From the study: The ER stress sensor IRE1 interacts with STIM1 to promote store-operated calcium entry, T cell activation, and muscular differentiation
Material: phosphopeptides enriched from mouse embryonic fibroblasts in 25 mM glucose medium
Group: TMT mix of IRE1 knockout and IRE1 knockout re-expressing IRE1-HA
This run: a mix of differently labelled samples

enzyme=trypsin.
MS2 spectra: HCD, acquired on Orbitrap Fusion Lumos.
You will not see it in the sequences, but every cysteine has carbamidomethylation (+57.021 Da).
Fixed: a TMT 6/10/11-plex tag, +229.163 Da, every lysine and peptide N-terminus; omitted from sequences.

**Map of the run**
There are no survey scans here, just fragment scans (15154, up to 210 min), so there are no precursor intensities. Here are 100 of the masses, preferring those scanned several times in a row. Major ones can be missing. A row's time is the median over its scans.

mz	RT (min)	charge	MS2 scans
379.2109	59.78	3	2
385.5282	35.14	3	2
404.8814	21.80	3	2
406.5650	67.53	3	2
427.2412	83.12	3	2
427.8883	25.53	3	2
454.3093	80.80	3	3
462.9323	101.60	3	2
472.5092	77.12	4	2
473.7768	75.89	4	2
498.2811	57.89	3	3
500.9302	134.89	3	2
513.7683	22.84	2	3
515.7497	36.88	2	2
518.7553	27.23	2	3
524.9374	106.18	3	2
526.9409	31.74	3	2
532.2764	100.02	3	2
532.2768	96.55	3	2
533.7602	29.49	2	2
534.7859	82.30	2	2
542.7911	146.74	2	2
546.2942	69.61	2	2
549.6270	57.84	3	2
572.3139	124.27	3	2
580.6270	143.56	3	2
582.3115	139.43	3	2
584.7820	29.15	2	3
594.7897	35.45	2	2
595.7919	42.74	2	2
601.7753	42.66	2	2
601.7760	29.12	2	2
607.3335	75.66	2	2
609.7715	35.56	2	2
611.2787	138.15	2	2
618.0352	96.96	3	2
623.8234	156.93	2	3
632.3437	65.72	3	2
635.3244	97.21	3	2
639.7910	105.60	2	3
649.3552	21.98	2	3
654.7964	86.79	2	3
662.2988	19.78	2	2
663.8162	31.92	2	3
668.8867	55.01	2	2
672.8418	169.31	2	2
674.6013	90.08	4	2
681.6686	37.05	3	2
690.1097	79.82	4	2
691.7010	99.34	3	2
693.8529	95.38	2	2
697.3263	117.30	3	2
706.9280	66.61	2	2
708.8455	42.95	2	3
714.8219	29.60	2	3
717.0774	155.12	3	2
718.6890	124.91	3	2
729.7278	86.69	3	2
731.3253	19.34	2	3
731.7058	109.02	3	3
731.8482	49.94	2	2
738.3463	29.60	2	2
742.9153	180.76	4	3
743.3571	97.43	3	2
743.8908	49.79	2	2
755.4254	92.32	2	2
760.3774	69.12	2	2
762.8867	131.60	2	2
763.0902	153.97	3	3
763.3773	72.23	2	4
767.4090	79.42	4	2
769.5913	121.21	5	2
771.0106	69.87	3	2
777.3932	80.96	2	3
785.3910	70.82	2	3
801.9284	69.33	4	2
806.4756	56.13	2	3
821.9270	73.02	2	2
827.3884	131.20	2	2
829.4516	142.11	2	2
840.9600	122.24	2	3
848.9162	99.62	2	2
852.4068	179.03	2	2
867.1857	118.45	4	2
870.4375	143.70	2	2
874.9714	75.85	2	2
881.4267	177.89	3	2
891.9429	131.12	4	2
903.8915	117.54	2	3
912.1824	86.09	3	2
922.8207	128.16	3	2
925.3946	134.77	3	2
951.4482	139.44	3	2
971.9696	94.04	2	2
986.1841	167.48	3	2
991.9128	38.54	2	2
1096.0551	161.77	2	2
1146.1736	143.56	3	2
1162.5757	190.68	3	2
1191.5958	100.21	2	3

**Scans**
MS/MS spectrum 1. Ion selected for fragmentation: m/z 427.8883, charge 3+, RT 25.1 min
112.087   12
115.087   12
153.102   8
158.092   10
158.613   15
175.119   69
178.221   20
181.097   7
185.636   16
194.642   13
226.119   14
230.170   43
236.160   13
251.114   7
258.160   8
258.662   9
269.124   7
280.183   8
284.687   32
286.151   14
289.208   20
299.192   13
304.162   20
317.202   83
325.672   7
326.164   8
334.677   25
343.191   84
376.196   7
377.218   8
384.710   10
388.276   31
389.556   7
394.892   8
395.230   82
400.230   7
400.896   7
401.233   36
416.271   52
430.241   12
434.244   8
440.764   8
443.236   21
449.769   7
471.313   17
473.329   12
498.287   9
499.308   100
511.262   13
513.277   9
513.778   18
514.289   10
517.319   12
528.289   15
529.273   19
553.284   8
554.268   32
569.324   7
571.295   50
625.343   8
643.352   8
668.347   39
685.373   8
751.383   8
Best match: SVT(ph)PQRER
Confidence: high
Protein: Serine/arginine repetitive matrix protein 2 (Srrm2, Q8BTI8)
Ion assignments: {"499.308": "b3-H3PO4", "343.191": "y5 2+", "317.202": "b1", "395.230": "precursor-H3PO4 3+", "175.119": "y1", "416.271": "b2", "571.295": "y4-NH3", "230.170": "tag ion", "668.347": "y5-NH3", "554.268": "b7 2+", "388.276": "a2", "334.677": "y5-NH3 2+", "443.236": "y3-NH3", "304.162": "y2", "289.208": "a1", "226.119": "int PQ", "286.151": "y2-H2O", "511.262": "int PQRE", "112.087": "Imm-R-NH3", "384.710": "y6-H3PO4 2+", "158.092": "y1-NH3", "685.373": "y5", "434.244": "y7-H3PO4 2+", "440.764": "b6-H3PO4 2+"}

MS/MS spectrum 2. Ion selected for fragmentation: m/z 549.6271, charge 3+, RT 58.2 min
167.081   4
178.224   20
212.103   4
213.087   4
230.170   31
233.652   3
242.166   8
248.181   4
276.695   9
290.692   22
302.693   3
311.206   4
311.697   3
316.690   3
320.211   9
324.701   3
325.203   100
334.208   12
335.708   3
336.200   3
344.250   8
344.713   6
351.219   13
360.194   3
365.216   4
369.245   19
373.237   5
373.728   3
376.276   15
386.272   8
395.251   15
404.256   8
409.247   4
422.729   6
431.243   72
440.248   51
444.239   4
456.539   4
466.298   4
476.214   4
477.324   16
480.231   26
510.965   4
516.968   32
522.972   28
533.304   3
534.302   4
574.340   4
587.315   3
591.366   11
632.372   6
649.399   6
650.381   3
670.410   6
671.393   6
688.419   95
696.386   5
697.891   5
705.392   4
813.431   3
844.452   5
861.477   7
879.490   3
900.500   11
Best match: RPPS(ph)PDPNTK
Confidence: high
Protein: Spectrin beta chain, non-erythrocytic 1 (Sptbn1, Q62261)
Ion assignments: {"325.203": "b4-H3PO4 2+", "688.419": "y4", "431.243": "b6-H3PO4 2+", "516.968": "precursor-H3PO4 3+", "230.170": "tag ion", "480.231": "b6 2+", "290.692": "b3 2+", "477.324": "y2", "376.276": "y1", "900.500": "y6", "591.366": "y3", "386.272": "b1", "242.166": "b2 2+", "861.477": "b6-H3PO4", "670.410": "y4-H2O", "671.393": "y4-NH3", "344.713": "y4 2+", "649.399": "b4-H3PO4", "574.340": "y3-NH3", "466.298": "b2-NH3", "213.087": "int PD", "212.103": "int PN", "373.728": "b5-H3PO4 2+", "233.652": "b2-NH3 2+", "587.315": "b9-H3PO4 2+", "336.200": "y4-NH3 2+", "335.708": "y4-H2O 2+"}

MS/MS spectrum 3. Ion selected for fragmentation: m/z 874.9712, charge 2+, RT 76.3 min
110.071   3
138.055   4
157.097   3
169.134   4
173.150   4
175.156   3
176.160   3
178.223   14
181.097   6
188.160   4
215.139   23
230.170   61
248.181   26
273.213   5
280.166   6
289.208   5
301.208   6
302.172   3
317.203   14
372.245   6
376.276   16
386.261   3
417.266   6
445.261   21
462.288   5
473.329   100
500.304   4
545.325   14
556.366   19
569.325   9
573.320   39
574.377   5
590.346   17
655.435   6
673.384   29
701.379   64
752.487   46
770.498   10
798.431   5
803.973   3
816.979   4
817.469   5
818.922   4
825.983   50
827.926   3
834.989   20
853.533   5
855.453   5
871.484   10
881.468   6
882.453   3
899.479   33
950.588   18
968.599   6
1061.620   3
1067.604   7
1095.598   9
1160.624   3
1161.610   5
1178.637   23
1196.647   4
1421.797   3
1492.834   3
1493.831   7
Best match: SQQQPTPVT(ph)PK
Confidence: high
Protein: Histone acetyltransferase KAT7 (Kat7, Q5SVQ0)
Ion assignments: {"473.329": "y2", "701.379": "b4", "230.170": "tag ion", "825.983": "precursor-H3PO4 2+", "752.487": "y5-H3PO4", "573.320": "b3", "899.479": "b6", "673.384": "a4", "1178.637": "b9-H3PO4", "445.261": "b2", "556.366": "y3-H3PO4", "950.588": "y7-H3PO4", "376.276": "y1", "545.325": "a3", "317.203": "b1", "871.484": "a6", "1095.598": "b8", "1067.604": "a8", "655.435": "y4-H3PO4", "417.266": "a2", "881.468": "b6-H2O", "853.533": "y6-H3PO4", "289.208": "a1", "798.431": "b5", "882.453": "b6-NH3"}

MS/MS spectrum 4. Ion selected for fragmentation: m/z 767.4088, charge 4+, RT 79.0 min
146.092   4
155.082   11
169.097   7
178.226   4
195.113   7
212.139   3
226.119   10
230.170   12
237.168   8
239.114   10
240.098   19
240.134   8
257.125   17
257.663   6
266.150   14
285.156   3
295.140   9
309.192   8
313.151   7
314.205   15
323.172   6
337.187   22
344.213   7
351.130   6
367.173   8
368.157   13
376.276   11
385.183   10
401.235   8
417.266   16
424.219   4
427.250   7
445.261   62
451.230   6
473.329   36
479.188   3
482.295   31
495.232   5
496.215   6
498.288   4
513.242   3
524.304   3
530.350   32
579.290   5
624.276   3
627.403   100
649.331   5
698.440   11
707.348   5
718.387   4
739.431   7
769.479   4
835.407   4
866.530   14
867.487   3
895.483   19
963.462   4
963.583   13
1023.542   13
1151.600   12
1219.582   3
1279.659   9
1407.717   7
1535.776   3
Best match: GGTPPQQQQQQQQQPGASPPAAPGPK
Confidence: high
Protein: Glutaminase kidney isoform, mitochondrial (Gls, D3Z7P3)
Ion assignments: {"627.403": "y4", "445.261": "b3", "473.329": "y2", "530.350": "y3", "482.295": "y8 2+", "337.187": "int PPAA", "895.483": "b7", "257.125": "int QQ", "417.266": "a3", "314.205": "y4 2+", "266.150": "int PPA", "866.530": "y7", "963.583": "y8", "1023.542": "b8", "1151.600": "b9", "230.170": "tag ion", "698.440": "y5", "155.082": "int PG", "376.276": "y1", "385.183": "int QQQ", "226.119": "int PQ", "1279.659": "b10", "237.168": "y2 2+", "240.134": "int PAA", "344.213": "b2", "195.113": "int PP", "313.151": "int PGAS", "169.097": "int PA", "427.250": "b3-H2O", "1407.717": "b11", "323.172": "int PPQ", "451.230": "int PPQQ", "707.348": "int PPQQQQ", "579.290": "int PPQQQ", "769.479": "y6", "424.219": "int TPPQ", "867.487": "a7", "524.304": "b4-H2O", "513.242": "int QQQQ", "1535.776": "b12"}

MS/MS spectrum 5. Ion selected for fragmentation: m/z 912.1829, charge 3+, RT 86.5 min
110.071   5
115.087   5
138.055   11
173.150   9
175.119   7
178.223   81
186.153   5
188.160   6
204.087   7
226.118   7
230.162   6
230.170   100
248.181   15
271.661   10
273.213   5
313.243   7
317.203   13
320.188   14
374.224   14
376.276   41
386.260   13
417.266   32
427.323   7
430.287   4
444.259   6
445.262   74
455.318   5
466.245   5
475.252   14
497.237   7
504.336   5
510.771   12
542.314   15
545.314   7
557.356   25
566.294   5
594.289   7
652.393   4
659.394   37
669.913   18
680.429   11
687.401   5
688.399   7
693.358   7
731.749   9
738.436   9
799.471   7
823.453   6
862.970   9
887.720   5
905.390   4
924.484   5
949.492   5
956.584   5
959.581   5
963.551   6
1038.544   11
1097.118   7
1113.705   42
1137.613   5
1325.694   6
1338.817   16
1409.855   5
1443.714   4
Best match: SGAPPPSGSAVSTAPQPKPADK
Confidence: high
Protein: SRSF protein kinase 1 (Srpk1, O70551)
Ion assignments: {"230.170": "tag ion", "445.262": "b3", "1113.705": "y6", "376.276": "y1", "659.394": "y4", "417.266": "a3", "557.356": "y6 2+", "669.913": "y8 2+", "1338.817": "y8", "542.314": "b4", "374.224": "b2", "317.203": "b1", "1038.544": "b10", "680.429": "int PQPK", "738.436": "int PKPAD", "545.314": "y3-NH3", "226.118": "int PQ", "1097.118": "y18 2+", "427.323": "int PK-CO", "497.237": "int PPSGSA", "799.471": "y11 2+", "1325.694": "b13", "823.453": "b7", "455.318": "int PK", "949.492": "b9-H2O", "1137.613": "b11", "1409.855": "y9"}

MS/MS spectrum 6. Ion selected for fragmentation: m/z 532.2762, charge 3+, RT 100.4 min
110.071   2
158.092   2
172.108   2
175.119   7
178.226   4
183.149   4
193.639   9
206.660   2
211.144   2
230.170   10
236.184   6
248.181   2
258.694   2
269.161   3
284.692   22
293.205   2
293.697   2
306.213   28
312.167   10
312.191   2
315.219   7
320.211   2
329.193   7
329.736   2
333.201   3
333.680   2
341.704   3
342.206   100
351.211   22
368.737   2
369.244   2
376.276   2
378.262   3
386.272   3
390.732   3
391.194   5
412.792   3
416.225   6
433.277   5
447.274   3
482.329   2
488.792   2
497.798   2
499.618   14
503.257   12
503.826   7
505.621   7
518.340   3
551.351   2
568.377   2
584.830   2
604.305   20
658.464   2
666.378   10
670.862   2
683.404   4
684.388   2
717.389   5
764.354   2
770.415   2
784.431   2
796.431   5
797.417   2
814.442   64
Best match: RIS(ph)DPLTSSPGR
Confidence: high
Protein: DNA replication licensing factor MCM2 (Mcm2, P97310)
Ion assignments: {"342.206": "b4-H3PO4 2+", "814.442": "y8", "284.692": "b3-H3PO4 2+", "604.305": "y6", "499.618": "precursor-H3PO4 3+", "503.257": "y5", "312.167": "y3-NH3", "230.170": "tag ion", "193.639": "b1 2+", "329.193": "y3", "175.119": "y1", "416.225": "y4", "391.194": "b4 2+", "796.431": "y8-H2O", "717.389": "y7", "683.404": "b4-H3PO4", "183.149": "int PL-CO", "390.732": "b5-H3PO4 2+", "447.274": "b6-H3PO4 2+", "386.272": "b1", "497.798": "b7-H3PO4 2+", "312.191": "int PLT", "568.377": "b3-H3PO4", "482.329": "b2-NH3", "797.417": "y8-NH3", "211.144": "int PL", "333.680": "b3 2+", "584.830": "b9-H3PO4 2+", "158.092": "y1-NH3", "764.354": "b4-NH3"}

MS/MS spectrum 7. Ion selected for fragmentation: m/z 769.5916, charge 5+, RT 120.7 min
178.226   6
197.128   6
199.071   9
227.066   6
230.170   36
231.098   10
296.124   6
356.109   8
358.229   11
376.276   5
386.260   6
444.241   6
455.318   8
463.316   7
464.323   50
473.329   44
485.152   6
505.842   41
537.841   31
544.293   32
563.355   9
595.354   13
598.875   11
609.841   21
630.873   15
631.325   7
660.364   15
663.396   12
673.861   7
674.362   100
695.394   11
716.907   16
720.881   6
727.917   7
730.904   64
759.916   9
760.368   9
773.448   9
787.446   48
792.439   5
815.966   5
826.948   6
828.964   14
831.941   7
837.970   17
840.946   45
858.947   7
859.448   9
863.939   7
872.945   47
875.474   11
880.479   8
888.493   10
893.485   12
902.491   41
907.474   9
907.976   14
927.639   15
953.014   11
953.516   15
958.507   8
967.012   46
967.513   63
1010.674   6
Best match: QADSETKEIITEEPS(ph)EEEADM(ox)PKPK
Confidence: high
Protein: Nucleolar RNA helicase 2 (Ddx21, Q9JIK5)
Ion assignments: {"674.362": "b8 2+", "730.904": "b9 2+", "967.513": "b13 2+ isotope", "464.323": "y4 2+", "787.446": "b10 2+", "967.012": "b13 2+", "473.329": "y2", "902.491": "b12 2+", "505.842": "y5-CH4SO 2+", "230.170": "tag ion", "544.293": "b3", "537.841": "y5 2+", "609.841": "b7 2+", "837.970": "b11 2+", "630.873": "y7 2+", "927.639": "y4", "828.964": "b11-H2O 2+", "907.976": "y12-H3PO4 2+ isotope", "595.354": "y6 2+", "893.485": "b12-H2O 2+", "663.396": "y8-CH4SO 2+", "598.875": "y7-CH4SO 2+", "358.229": "b1", "695.394": "y8 2+", "231.098": "int ET", "859.448": "y11-H3PO4 2+ isotope", "563.355": "y6-CH4SO 2+", "760.368": "b5", "907.474": "y12-H3PO4 2+", "759.916": "y9 2+", "455.318": "y2-H2O", "958.507": "b13-NH3 2+", "727.917": "y9-CH4SO 2+", "631.325": "b4", "858.947": "y11-H3PO4 2+", "1010.674": "y5-CH4SO", "376.276": "y1"}

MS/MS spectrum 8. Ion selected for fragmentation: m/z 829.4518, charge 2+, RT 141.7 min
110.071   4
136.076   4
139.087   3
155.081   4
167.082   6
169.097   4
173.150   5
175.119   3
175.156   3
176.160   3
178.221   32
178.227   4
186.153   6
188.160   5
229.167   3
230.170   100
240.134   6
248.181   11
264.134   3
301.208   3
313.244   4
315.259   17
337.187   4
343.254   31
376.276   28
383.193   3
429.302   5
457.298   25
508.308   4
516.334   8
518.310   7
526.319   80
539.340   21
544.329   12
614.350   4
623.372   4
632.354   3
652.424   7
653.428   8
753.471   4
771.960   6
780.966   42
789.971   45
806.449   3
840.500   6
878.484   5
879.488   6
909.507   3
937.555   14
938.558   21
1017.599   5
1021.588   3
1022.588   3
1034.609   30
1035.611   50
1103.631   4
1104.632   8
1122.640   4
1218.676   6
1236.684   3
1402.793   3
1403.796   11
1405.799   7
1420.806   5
Best match: LNS(ph)PPSTIYK
Confidence: high
Protein: Fibronectin type III domain-containing protein 3B (Fndc3b, Q6NWW9)
Ion assignments: {"230.170": "tag ion", "526.319": "b3-H3PO4", "343.254": "b1", "1034.609": "y7", "376.276": "y1", "457.298": "b2", "539.340": "y2", "315.259": "a1", "937.555": "y6", "652.424": "y3", "840.500": "y5", "429.302": "a2", "753.471": "y4", "136.076": "Imm-Y", "1103.631": "y8-H3PO4", "623.372": "b4-H3PO4", "1022.588": "b8-H3PO4 isotope", "383.193": "int PPST", "1021.588": "b8-H3PO4"}

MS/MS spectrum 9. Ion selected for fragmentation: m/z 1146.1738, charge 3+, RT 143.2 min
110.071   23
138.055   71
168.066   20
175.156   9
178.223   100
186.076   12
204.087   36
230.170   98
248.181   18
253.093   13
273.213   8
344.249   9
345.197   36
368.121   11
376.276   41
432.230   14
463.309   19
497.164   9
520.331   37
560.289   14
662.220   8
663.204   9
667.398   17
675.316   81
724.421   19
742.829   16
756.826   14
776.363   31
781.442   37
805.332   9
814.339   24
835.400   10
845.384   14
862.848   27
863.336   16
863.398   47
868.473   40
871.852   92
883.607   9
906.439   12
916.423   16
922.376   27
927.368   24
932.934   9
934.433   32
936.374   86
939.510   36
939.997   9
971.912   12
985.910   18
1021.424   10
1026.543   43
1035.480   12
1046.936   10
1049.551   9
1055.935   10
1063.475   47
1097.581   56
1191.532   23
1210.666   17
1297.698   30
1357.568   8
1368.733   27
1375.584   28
Best match: DSQDTSAEQS(ph)DHDDEVASLASASGGFGSK
Confidence: high
Protein: Enhancer of mRNA-decapping protein 4 (Edc4, Q3UJB9)
Ion assignments: {"230.170": "tag ion", "871.852": "b14-H3PO4 2+", "936.374": "b15-H3PO4 2+", "675.316": "b4", "1097.581": "y10", "863.398": "b6", "1063.475": "b8", "1026.543": "y9", "376.276": "y1", "868.473": "y7", "520.331": "y3", "781.442": "y6", "939.510": "y8", "345.197": "b1", "934.433": "b7", "776.363": "b5", "1297.698": "y12", "1375.584": "b11-H3PO4", "1368.733": "y13", "814.339": "b13-H3PO4 2+", "110.071": "Imm-H", "1191.532": "b9", "724.421": "y5", "463.309": "y2", "985.910": "b16-H3PO4 2+", "667.398": "y4", "1210.666": "y11", "916.423": "b7-H2O", "560.289": "b3", "432.230": "b2", "845.384": "b6-H2O", "756.826": "b12-H3PO4 2+", "253.093": "int DH", "906.439": "a7", "1035.480": "a8", "368.121": "int DHD", "1021.424": "b17-H3PO4 2+", "835.400": "a6", "497.164": "int HDDE"}

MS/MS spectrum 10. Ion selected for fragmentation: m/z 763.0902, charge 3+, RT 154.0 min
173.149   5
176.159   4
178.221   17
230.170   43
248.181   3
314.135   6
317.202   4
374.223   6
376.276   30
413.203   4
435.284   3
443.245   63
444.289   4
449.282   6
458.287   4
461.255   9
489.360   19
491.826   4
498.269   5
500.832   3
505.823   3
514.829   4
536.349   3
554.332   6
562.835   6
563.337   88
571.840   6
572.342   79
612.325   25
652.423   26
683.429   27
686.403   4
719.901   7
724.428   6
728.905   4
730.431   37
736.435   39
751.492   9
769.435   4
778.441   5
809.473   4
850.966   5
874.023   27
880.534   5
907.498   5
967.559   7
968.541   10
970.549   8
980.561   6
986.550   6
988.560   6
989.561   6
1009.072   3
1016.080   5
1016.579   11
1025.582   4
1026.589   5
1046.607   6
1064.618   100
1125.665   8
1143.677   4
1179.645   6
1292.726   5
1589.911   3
Best match: SGS(ph)PKLDPSEVYLK
Confidence: high
Protein: Membrane-associated guanylate kinase, WW and PDZ domain-containing protein 3 (Magi3, Q9EQJ9)
Ion assignments: {"1064.618": "y7", "563.337": "b7-H3PO4 2+", "443.245": "b3-H3PO4", "230.170": "tag ion", "730.431": "precursor-H3PO4 3+", "376.276": "y1", "683.429": "int PKLD", "874.023": "y11 2+", "652.423": "y3", "612.325": "b7 2+", "489.360": "y2", "751.492": "y4", "1125.665": "b7-H3PO4", "967.559": "y6", "719.901": "b10-H3PO4 2+", "1046.607": "y7-H2O", "374.223": "b2", "1179.645": "y8", "449.282": "b5-H3PO4 2+", "314.135": "int PSE", "850.966": "b12-H3PO4 2+", "880.534": "y5", "498.269": "b5 2+", "1292.726": "y9", "317.202": "b1", "413.203": "int LDPS", "769.435": "b11-H3PO4 2+", "505.823": "b6-H3PO4 2+"}

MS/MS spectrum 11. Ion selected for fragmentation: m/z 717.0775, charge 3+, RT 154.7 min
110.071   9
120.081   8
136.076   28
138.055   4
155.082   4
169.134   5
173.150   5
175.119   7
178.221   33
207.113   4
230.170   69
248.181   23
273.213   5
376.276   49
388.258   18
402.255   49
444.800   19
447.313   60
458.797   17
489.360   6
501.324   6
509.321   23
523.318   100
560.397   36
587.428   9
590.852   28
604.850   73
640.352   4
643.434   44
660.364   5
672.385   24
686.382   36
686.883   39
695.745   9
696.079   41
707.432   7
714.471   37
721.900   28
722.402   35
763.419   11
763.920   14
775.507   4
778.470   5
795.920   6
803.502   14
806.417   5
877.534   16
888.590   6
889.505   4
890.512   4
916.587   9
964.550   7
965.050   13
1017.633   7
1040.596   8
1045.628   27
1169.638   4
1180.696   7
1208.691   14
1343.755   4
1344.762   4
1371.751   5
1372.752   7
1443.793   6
Best match: KSEIEYYAM(ox)LAK
Confidence: high
Protein: Large ribosomal subunit protein eL30 (Rpl30, P62889)
Ion assignments: {"523.318": "b5 2+", "604.850": "b6 2+", "230.170": "tag ion", "447.313": "y2", "402.255": "b3 2+", "376.276": "y1", "643.434": "y4-CH4SO", "686.883": "b7 2+ isotope", "714.471": "y5-CH4SO", "560.397": "y3", "686.382": "b7 2+", "722.402": "b8 2+ isotope", "136.076": "Imm-Y", "721.900": "b8 2+", "1045.628": "b5", "458.797": "b4 2+", "877.534": "y6-CH4SO", "1208.691": "b6", "803.502": "b3", "695.745": "precursor-CH4SO 3+", "587.428": "b1", "916.587": "b4", "1040.596": "y7-CH4SO", "1017.633": "a5", "1372.752": "b7 isotope", "1180.696": "a6", "707.432": "y4", "888.590": "a4", "1371.751": "b7", "778.470": "y5", "1344.762": "a7 isotope", "1343.755": "a7", "1169.638": "y8-CH4SO", "775.507": "a3"}

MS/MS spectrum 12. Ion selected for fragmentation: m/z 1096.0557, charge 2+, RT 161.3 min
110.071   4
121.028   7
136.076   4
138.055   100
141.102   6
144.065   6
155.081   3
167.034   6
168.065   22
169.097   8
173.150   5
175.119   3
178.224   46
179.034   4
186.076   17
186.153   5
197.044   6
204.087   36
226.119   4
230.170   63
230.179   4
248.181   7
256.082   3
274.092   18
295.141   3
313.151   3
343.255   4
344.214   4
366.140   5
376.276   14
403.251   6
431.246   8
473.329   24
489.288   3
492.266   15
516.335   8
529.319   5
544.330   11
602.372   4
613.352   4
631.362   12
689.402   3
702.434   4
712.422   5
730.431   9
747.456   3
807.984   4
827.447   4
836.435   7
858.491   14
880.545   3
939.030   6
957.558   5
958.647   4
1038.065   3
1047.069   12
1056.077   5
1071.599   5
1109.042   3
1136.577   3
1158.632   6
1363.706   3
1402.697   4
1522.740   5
Best match: GGSISVQVNSVKFDS(ph)E
Confidence: high
Protein: Nucleolar and coiled-body phosphoprotein 1 (Nolc1, E9Q5C9)
Ion assignments: {"230.170": "tag ion", "858.491": "b7", "1047.069": "precursor-H3PO4 2+", "631.362": "b5", "544.330": "b4", "730.431": "b6", "431.246": "b3", "516.335": "a4", "836.435": "y5-H3PO4", "1158.632": "b10", "403.251": "a3", "939.030": "b14 2+", "957.558": "b8", "1071.599": "b9", "712.422": "b6-H2O", "613.352": "b5-H2O", "344.214": "b2", "807.984": "b12 2+", "702.434": "a6", "1136.577": "y8-H3PO4", "1363.706": "y10-H3PO4"}

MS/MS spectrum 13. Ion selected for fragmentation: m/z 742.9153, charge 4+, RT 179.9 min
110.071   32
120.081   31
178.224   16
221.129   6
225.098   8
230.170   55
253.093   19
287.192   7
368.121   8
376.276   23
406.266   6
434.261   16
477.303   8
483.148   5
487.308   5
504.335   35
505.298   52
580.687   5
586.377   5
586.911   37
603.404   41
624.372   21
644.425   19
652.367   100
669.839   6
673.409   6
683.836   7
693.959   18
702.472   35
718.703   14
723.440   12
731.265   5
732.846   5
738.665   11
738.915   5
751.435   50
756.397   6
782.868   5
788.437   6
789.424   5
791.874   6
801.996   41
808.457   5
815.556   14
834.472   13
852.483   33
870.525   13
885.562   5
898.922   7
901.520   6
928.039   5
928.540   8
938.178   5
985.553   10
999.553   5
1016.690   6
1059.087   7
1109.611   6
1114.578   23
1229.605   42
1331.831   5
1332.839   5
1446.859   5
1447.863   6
Best match: GFAFVTFDDHDTVDKIVVQK
Confidence: high
Protein: Heterogeneous nuclear ribonucleoprotein A3 (Hnrnpa3, Q8BG05)
Ion assignments: {"652.367": "b4", "230.170": "tag ion", "505.298": "b3", "751.435": "b5", "1229.605": "b9", "801.996": "y10 2+", "603.404": "y3", "586.911": "y6 2+", "702.472": "y4", "504.335": "y2", "852.483": "b6", "110.071": "Imm-H", "120.081": "Imm-F", "376.276": "y1", "1114.578": "b8", "624.372": "a4", "253.093": "int DH", "644.425": "y7 2+", "693.959": "y8 2+", "434.261": "b2", "718.703": "b15 3+", "815.556": "y5", "834.472": "b6-H2O", "870.525": "y11 2+", "723.440": "a5", "738.665": "precursor-NH3 4+", "985.553": "y13 2+", "477.303": "a3", "928.540": "y12 2+ isotope", "225.098": "int DH-CO", "368.121": "int DDH", "898.922": "b14 2+", "683.836": "b10 2+", "1059.087": "y14 2+", "287.192": "b1", "406.266": "a2", "1109.611": "y15 2+", "756.397": "b16 3+", "791.874": "b12 2+", "673.409": "int TVDK", "999.553": "b7", "580.687": "y11 3+", "487.308": "y2-NH3", "928.039": "y12 2+", "483.148": "int DDHD", "738.915": "precursor-NH3 4+ isotope", "782.868": "b12-H2O 2+", "586.377": "y3-NH3", "789.424": "b17 3+"}

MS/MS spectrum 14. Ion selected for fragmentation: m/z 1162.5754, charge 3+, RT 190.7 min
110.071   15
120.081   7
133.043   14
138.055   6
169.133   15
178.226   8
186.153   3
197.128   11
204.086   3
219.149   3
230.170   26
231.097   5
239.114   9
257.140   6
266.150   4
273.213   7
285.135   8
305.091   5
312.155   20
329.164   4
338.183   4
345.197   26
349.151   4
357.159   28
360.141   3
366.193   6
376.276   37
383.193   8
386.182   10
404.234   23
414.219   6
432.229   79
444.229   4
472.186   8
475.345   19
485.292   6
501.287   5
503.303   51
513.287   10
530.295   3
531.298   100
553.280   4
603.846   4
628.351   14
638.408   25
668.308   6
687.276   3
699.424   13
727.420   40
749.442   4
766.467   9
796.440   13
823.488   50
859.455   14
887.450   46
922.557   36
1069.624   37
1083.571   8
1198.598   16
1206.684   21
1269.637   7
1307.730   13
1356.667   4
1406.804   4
Best match: DSVPVCPVDASGCFTEEVTHFVGQYVK
Confidence: high
Protein: Isoleucine--tRNA ligase, cytoplasmic (Iars1, Q8BU30)
Ion assignments: {"531.298": "b3", "432.229": "b2", "503.303": "a3", "823.488": "y5", "887.450": "b6", "727.420": "b5", "376.276": "y1", "1069.624": "y7", "922.557": "y6", "357.159": "int PVC", "230.170": "tag ion", "345.197": "b1", "638.408": "y3", "404.234": "a2", "1206.684": "y8", "312.155": "int PVD", "475.345": "y2", "1198.598": "b9", "169.133": "int VP-CO", "110.071": "Imm-H", "133.043": "Imm-C(cam)", "859.455": "a6", "628.351": "b4", "1307.730": "y9", "699.424": "a5", "197.128": "int VP", "386.182": "int THF", "513.287": "b3-H2O", "239.114": "int TH", "766.467": "y4", "1083.571": "b8", "472.186": "int CPVD", "383.193": "int PVDA", "285.135": "int HF", "120.081": "Imm-F", "1269.637": "b10", "257.140": "int HF-CO", "668.308": "int PVCPVD", "414.219": "b2-H2O", "231.097": "int TE", "305.091": "int SGC", "1356.667": "b11", "338.183": "int VTH", "1406.804": "y10", "749.442": "y4-NH3", "603.846": "y8 2+", "553.280": "int PVCPV", "349.151": "int GQY", "360.141": "int TEE"}

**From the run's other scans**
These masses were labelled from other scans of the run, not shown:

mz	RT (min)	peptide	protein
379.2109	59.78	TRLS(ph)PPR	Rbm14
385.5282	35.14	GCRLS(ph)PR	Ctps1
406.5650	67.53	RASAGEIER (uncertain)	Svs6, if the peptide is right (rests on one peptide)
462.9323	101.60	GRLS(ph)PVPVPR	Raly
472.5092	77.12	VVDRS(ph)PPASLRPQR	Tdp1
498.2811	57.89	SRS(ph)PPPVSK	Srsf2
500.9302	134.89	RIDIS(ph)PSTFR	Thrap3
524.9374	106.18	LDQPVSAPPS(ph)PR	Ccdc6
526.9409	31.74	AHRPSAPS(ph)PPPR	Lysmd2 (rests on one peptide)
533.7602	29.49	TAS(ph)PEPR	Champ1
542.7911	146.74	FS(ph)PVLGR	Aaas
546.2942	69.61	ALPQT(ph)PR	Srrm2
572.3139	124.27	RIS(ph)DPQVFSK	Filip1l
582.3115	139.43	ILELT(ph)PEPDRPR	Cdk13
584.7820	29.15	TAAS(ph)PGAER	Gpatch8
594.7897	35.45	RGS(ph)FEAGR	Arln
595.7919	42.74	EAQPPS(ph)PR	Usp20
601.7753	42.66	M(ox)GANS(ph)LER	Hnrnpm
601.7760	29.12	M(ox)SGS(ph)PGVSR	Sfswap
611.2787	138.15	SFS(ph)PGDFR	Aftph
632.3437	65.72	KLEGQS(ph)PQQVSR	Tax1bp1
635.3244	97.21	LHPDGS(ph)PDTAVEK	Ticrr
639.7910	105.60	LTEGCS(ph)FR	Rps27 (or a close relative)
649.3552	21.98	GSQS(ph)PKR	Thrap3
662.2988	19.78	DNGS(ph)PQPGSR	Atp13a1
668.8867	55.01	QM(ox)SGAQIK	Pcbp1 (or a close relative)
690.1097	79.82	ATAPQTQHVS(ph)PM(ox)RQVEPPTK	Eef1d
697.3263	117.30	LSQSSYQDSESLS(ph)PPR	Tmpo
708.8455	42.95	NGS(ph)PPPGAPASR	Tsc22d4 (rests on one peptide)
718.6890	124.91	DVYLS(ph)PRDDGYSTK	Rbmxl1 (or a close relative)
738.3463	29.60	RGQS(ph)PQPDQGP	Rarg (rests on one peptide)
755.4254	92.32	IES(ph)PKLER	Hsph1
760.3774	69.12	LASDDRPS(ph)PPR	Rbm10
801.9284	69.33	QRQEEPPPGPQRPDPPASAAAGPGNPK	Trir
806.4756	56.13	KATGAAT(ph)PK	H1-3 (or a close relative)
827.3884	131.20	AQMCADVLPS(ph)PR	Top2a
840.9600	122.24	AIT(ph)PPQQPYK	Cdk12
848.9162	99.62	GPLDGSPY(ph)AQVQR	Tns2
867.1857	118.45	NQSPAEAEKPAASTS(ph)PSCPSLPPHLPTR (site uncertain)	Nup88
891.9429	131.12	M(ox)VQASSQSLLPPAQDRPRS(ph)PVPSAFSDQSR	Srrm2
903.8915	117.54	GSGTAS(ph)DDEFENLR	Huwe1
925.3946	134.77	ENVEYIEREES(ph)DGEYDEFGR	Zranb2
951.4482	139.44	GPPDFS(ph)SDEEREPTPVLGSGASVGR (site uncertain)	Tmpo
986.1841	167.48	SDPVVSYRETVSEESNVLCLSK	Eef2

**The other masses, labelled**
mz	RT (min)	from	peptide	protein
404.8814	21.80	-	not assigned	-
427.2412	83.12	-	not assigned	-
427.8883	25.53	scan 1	SVT(ph)PQRER	Srrm2
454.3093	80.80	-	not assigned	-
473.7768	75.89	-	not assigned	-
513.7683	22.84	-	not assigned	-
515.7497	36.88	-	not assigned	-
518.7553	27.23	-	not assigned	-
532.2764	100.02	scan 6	RIS(ph)DPLTSSPGR	Mcm2
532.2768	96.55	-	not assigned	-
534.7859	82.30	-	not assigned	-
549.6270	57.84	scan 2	RPPS(ph)PDPNTK	Sptbn1
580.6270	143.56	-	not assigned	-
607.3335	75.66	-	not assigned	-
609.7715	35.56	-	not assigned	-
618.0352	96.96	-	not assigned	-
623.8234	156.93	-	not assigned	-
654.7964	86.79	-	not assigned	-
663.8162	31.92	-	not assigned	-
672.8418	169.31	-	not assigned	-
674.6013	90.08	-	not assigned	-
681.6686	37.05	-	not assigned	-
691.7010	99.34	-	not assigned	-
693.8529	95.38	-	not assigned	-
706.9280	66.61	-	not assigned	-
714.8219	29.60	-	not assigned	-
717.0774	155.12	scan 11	KSEIEYYAM(ox)LAK	Rpl30
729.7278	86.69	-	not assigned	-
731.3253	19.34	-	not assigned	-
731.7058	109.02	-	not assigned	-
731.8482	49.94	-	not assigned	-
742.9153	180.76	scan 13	GFAFVTFDDHDTVDKIVVQK	Hnrnpa3
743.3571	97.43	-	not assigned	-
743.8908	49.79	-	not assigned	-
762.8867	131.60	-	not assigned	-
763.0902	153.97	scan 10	SGS(ph)PKLDPSEVYLK	Magi3
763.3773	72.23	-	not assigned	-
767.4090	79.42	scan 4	GGTPPQQQQQQQQQPGASPPAAPGPK	Gls
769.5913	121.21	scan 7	QADSETKEIITEEPS(ph)EEEADM(ox)PKPK	Ddx21
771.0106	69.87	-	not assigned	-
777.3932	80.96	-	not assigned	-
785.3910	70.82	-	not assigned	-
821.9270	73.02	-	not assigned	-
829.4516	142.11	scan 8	LNS(ph)PPSTIYK	Fndc3b
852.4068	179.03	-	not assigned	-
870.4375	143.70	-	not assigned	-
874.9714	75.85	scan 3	SQQQPTPVT(ph)PK	Kat7
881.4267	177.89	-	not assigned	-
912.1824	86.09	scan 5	SGAPPPSGSAVSTAPQPKPADK	Srpk1
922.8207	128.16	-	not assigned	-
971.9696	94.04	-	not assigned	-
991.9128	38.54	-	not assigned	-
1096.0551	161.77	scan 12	GGSISVQVNSVKFDS(ph)E	Nolc1
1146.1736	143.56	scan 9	DSQDTSAEQS(ph)DHDDEVASLASASGGFGSK	Edc4
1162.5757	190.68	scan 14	DSVPVCPVDASGCFTEEVTHFVGQYVK	Iars1
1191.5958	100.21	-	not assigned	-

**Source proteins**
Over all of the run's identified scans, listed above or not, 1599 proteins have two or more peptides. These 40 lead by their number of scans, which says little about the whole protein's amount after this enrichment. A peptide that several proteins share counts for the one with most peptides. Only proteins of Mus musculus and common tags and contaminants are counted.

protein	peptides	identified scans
Serine/arginine repetitive matrix protein 2 (Srrm2, Q8BTI8)	102	309
Serine/arginine repetitive matrix protein 1 (Srrm1, Q52KI8)	48	135
Actin, cytoplasmic 2 (Actg1, P63260) (or a close relative)	27	132
Glyceraldehyde-3-phosphate dehydrogenase (Gapdh, P16858)	13	82
Treacle protein (Tcof1, O08784)	28	80
Vimentin (Vim, P20152)	35	72
Nucleolar and coiled-body phosphoprotein 1 (Nolc1, E9Q5C9)	28	67
Microtubule-associated protein 1B (Map1b, P14873)	31	66
Nucleolin (Ncl, P09405)	36	64
Thyroid hormone receptor-associated protein 3 (Thrap3, Q569Z6)	25	63
Prelamin-A/C (Lmna, P48678)	21	61
Elongation factor 2 (Eef2, P58252)	16	61
Heat shock protein HSP 90-beta (Hsp90ab1, P11499)	22	59
Microtubule-associated protein 4 (Map4, P27546)	29	58
Myb-binding protein 1A (Mybbp1a, Q7TPV4)	29	57
Nucleolar RNA helicase 2 (Ddx21, Q9JIK5)	18	56
Bcl-2-associated transcription factor 1 (Bclaf1, Q8K019)	21	53
Nestin (Nes, Q6P5H2)	21	52
Nucleophosmin (Npm1, Q61937)	15	51
Plectin (Plec, Q9QXS1)	30	49
Elongation factor 1-alpha 1 (Eef1a1, P10126)	22	49
Histone H1.3 (H1-3, P43277)	22	49
Apoptotic chromatin condensation inducer in the nucleus (Acin1, Q9JIX8)	21	48
Nucleolar protein 56 (Nop56, Q9D6Z1)	10	48
La-related protein 1 (Larp1, Q6ZQ58)	18	47
DNA replication licensing factor MCM2 (Mcm2, P97310)	9	46
Proliferation marker protein Ki-67 (Mki67, E9PVX6)	29	44
Tubulin alpha-1A chain (Tuba1a, P68369) (or a close relative)	14	43
FACT complex subunit SSRP1 (Ssrp1, Q08943)	11	42
Filamin-A (Flna, Q8BTM8)	31	41
Heterogeneous nuclear ribonucleoprotein U (Hnrnpu, Q8VEK3)	14	41
Ribosome-binding protein 1 (Rrbp1, Q99PL5)	30	40
Pyruvate kinase PKM (Pkm, P52480)	22	38
High mobility group protein HMGI-C (Hmga2, P52927)	7	38
Heat shock cognate 71 kDa protein (Hspa8, P63017)	19	36
Fructose-bisphosphate aldolase A (Aldoa, P05064)	13	35
Sister chromatid cohesion protein PDS5 homolog B (Pds5b, Q4VA53)	11	34
182 kDa tankyrase-1-binding protein (Tnks1bp1, P58871)	21	33
Alpha-enolase (Eno1, P17182)	18	33
TP53-binding protein 1 (Tp53bp1, P70399)	20	32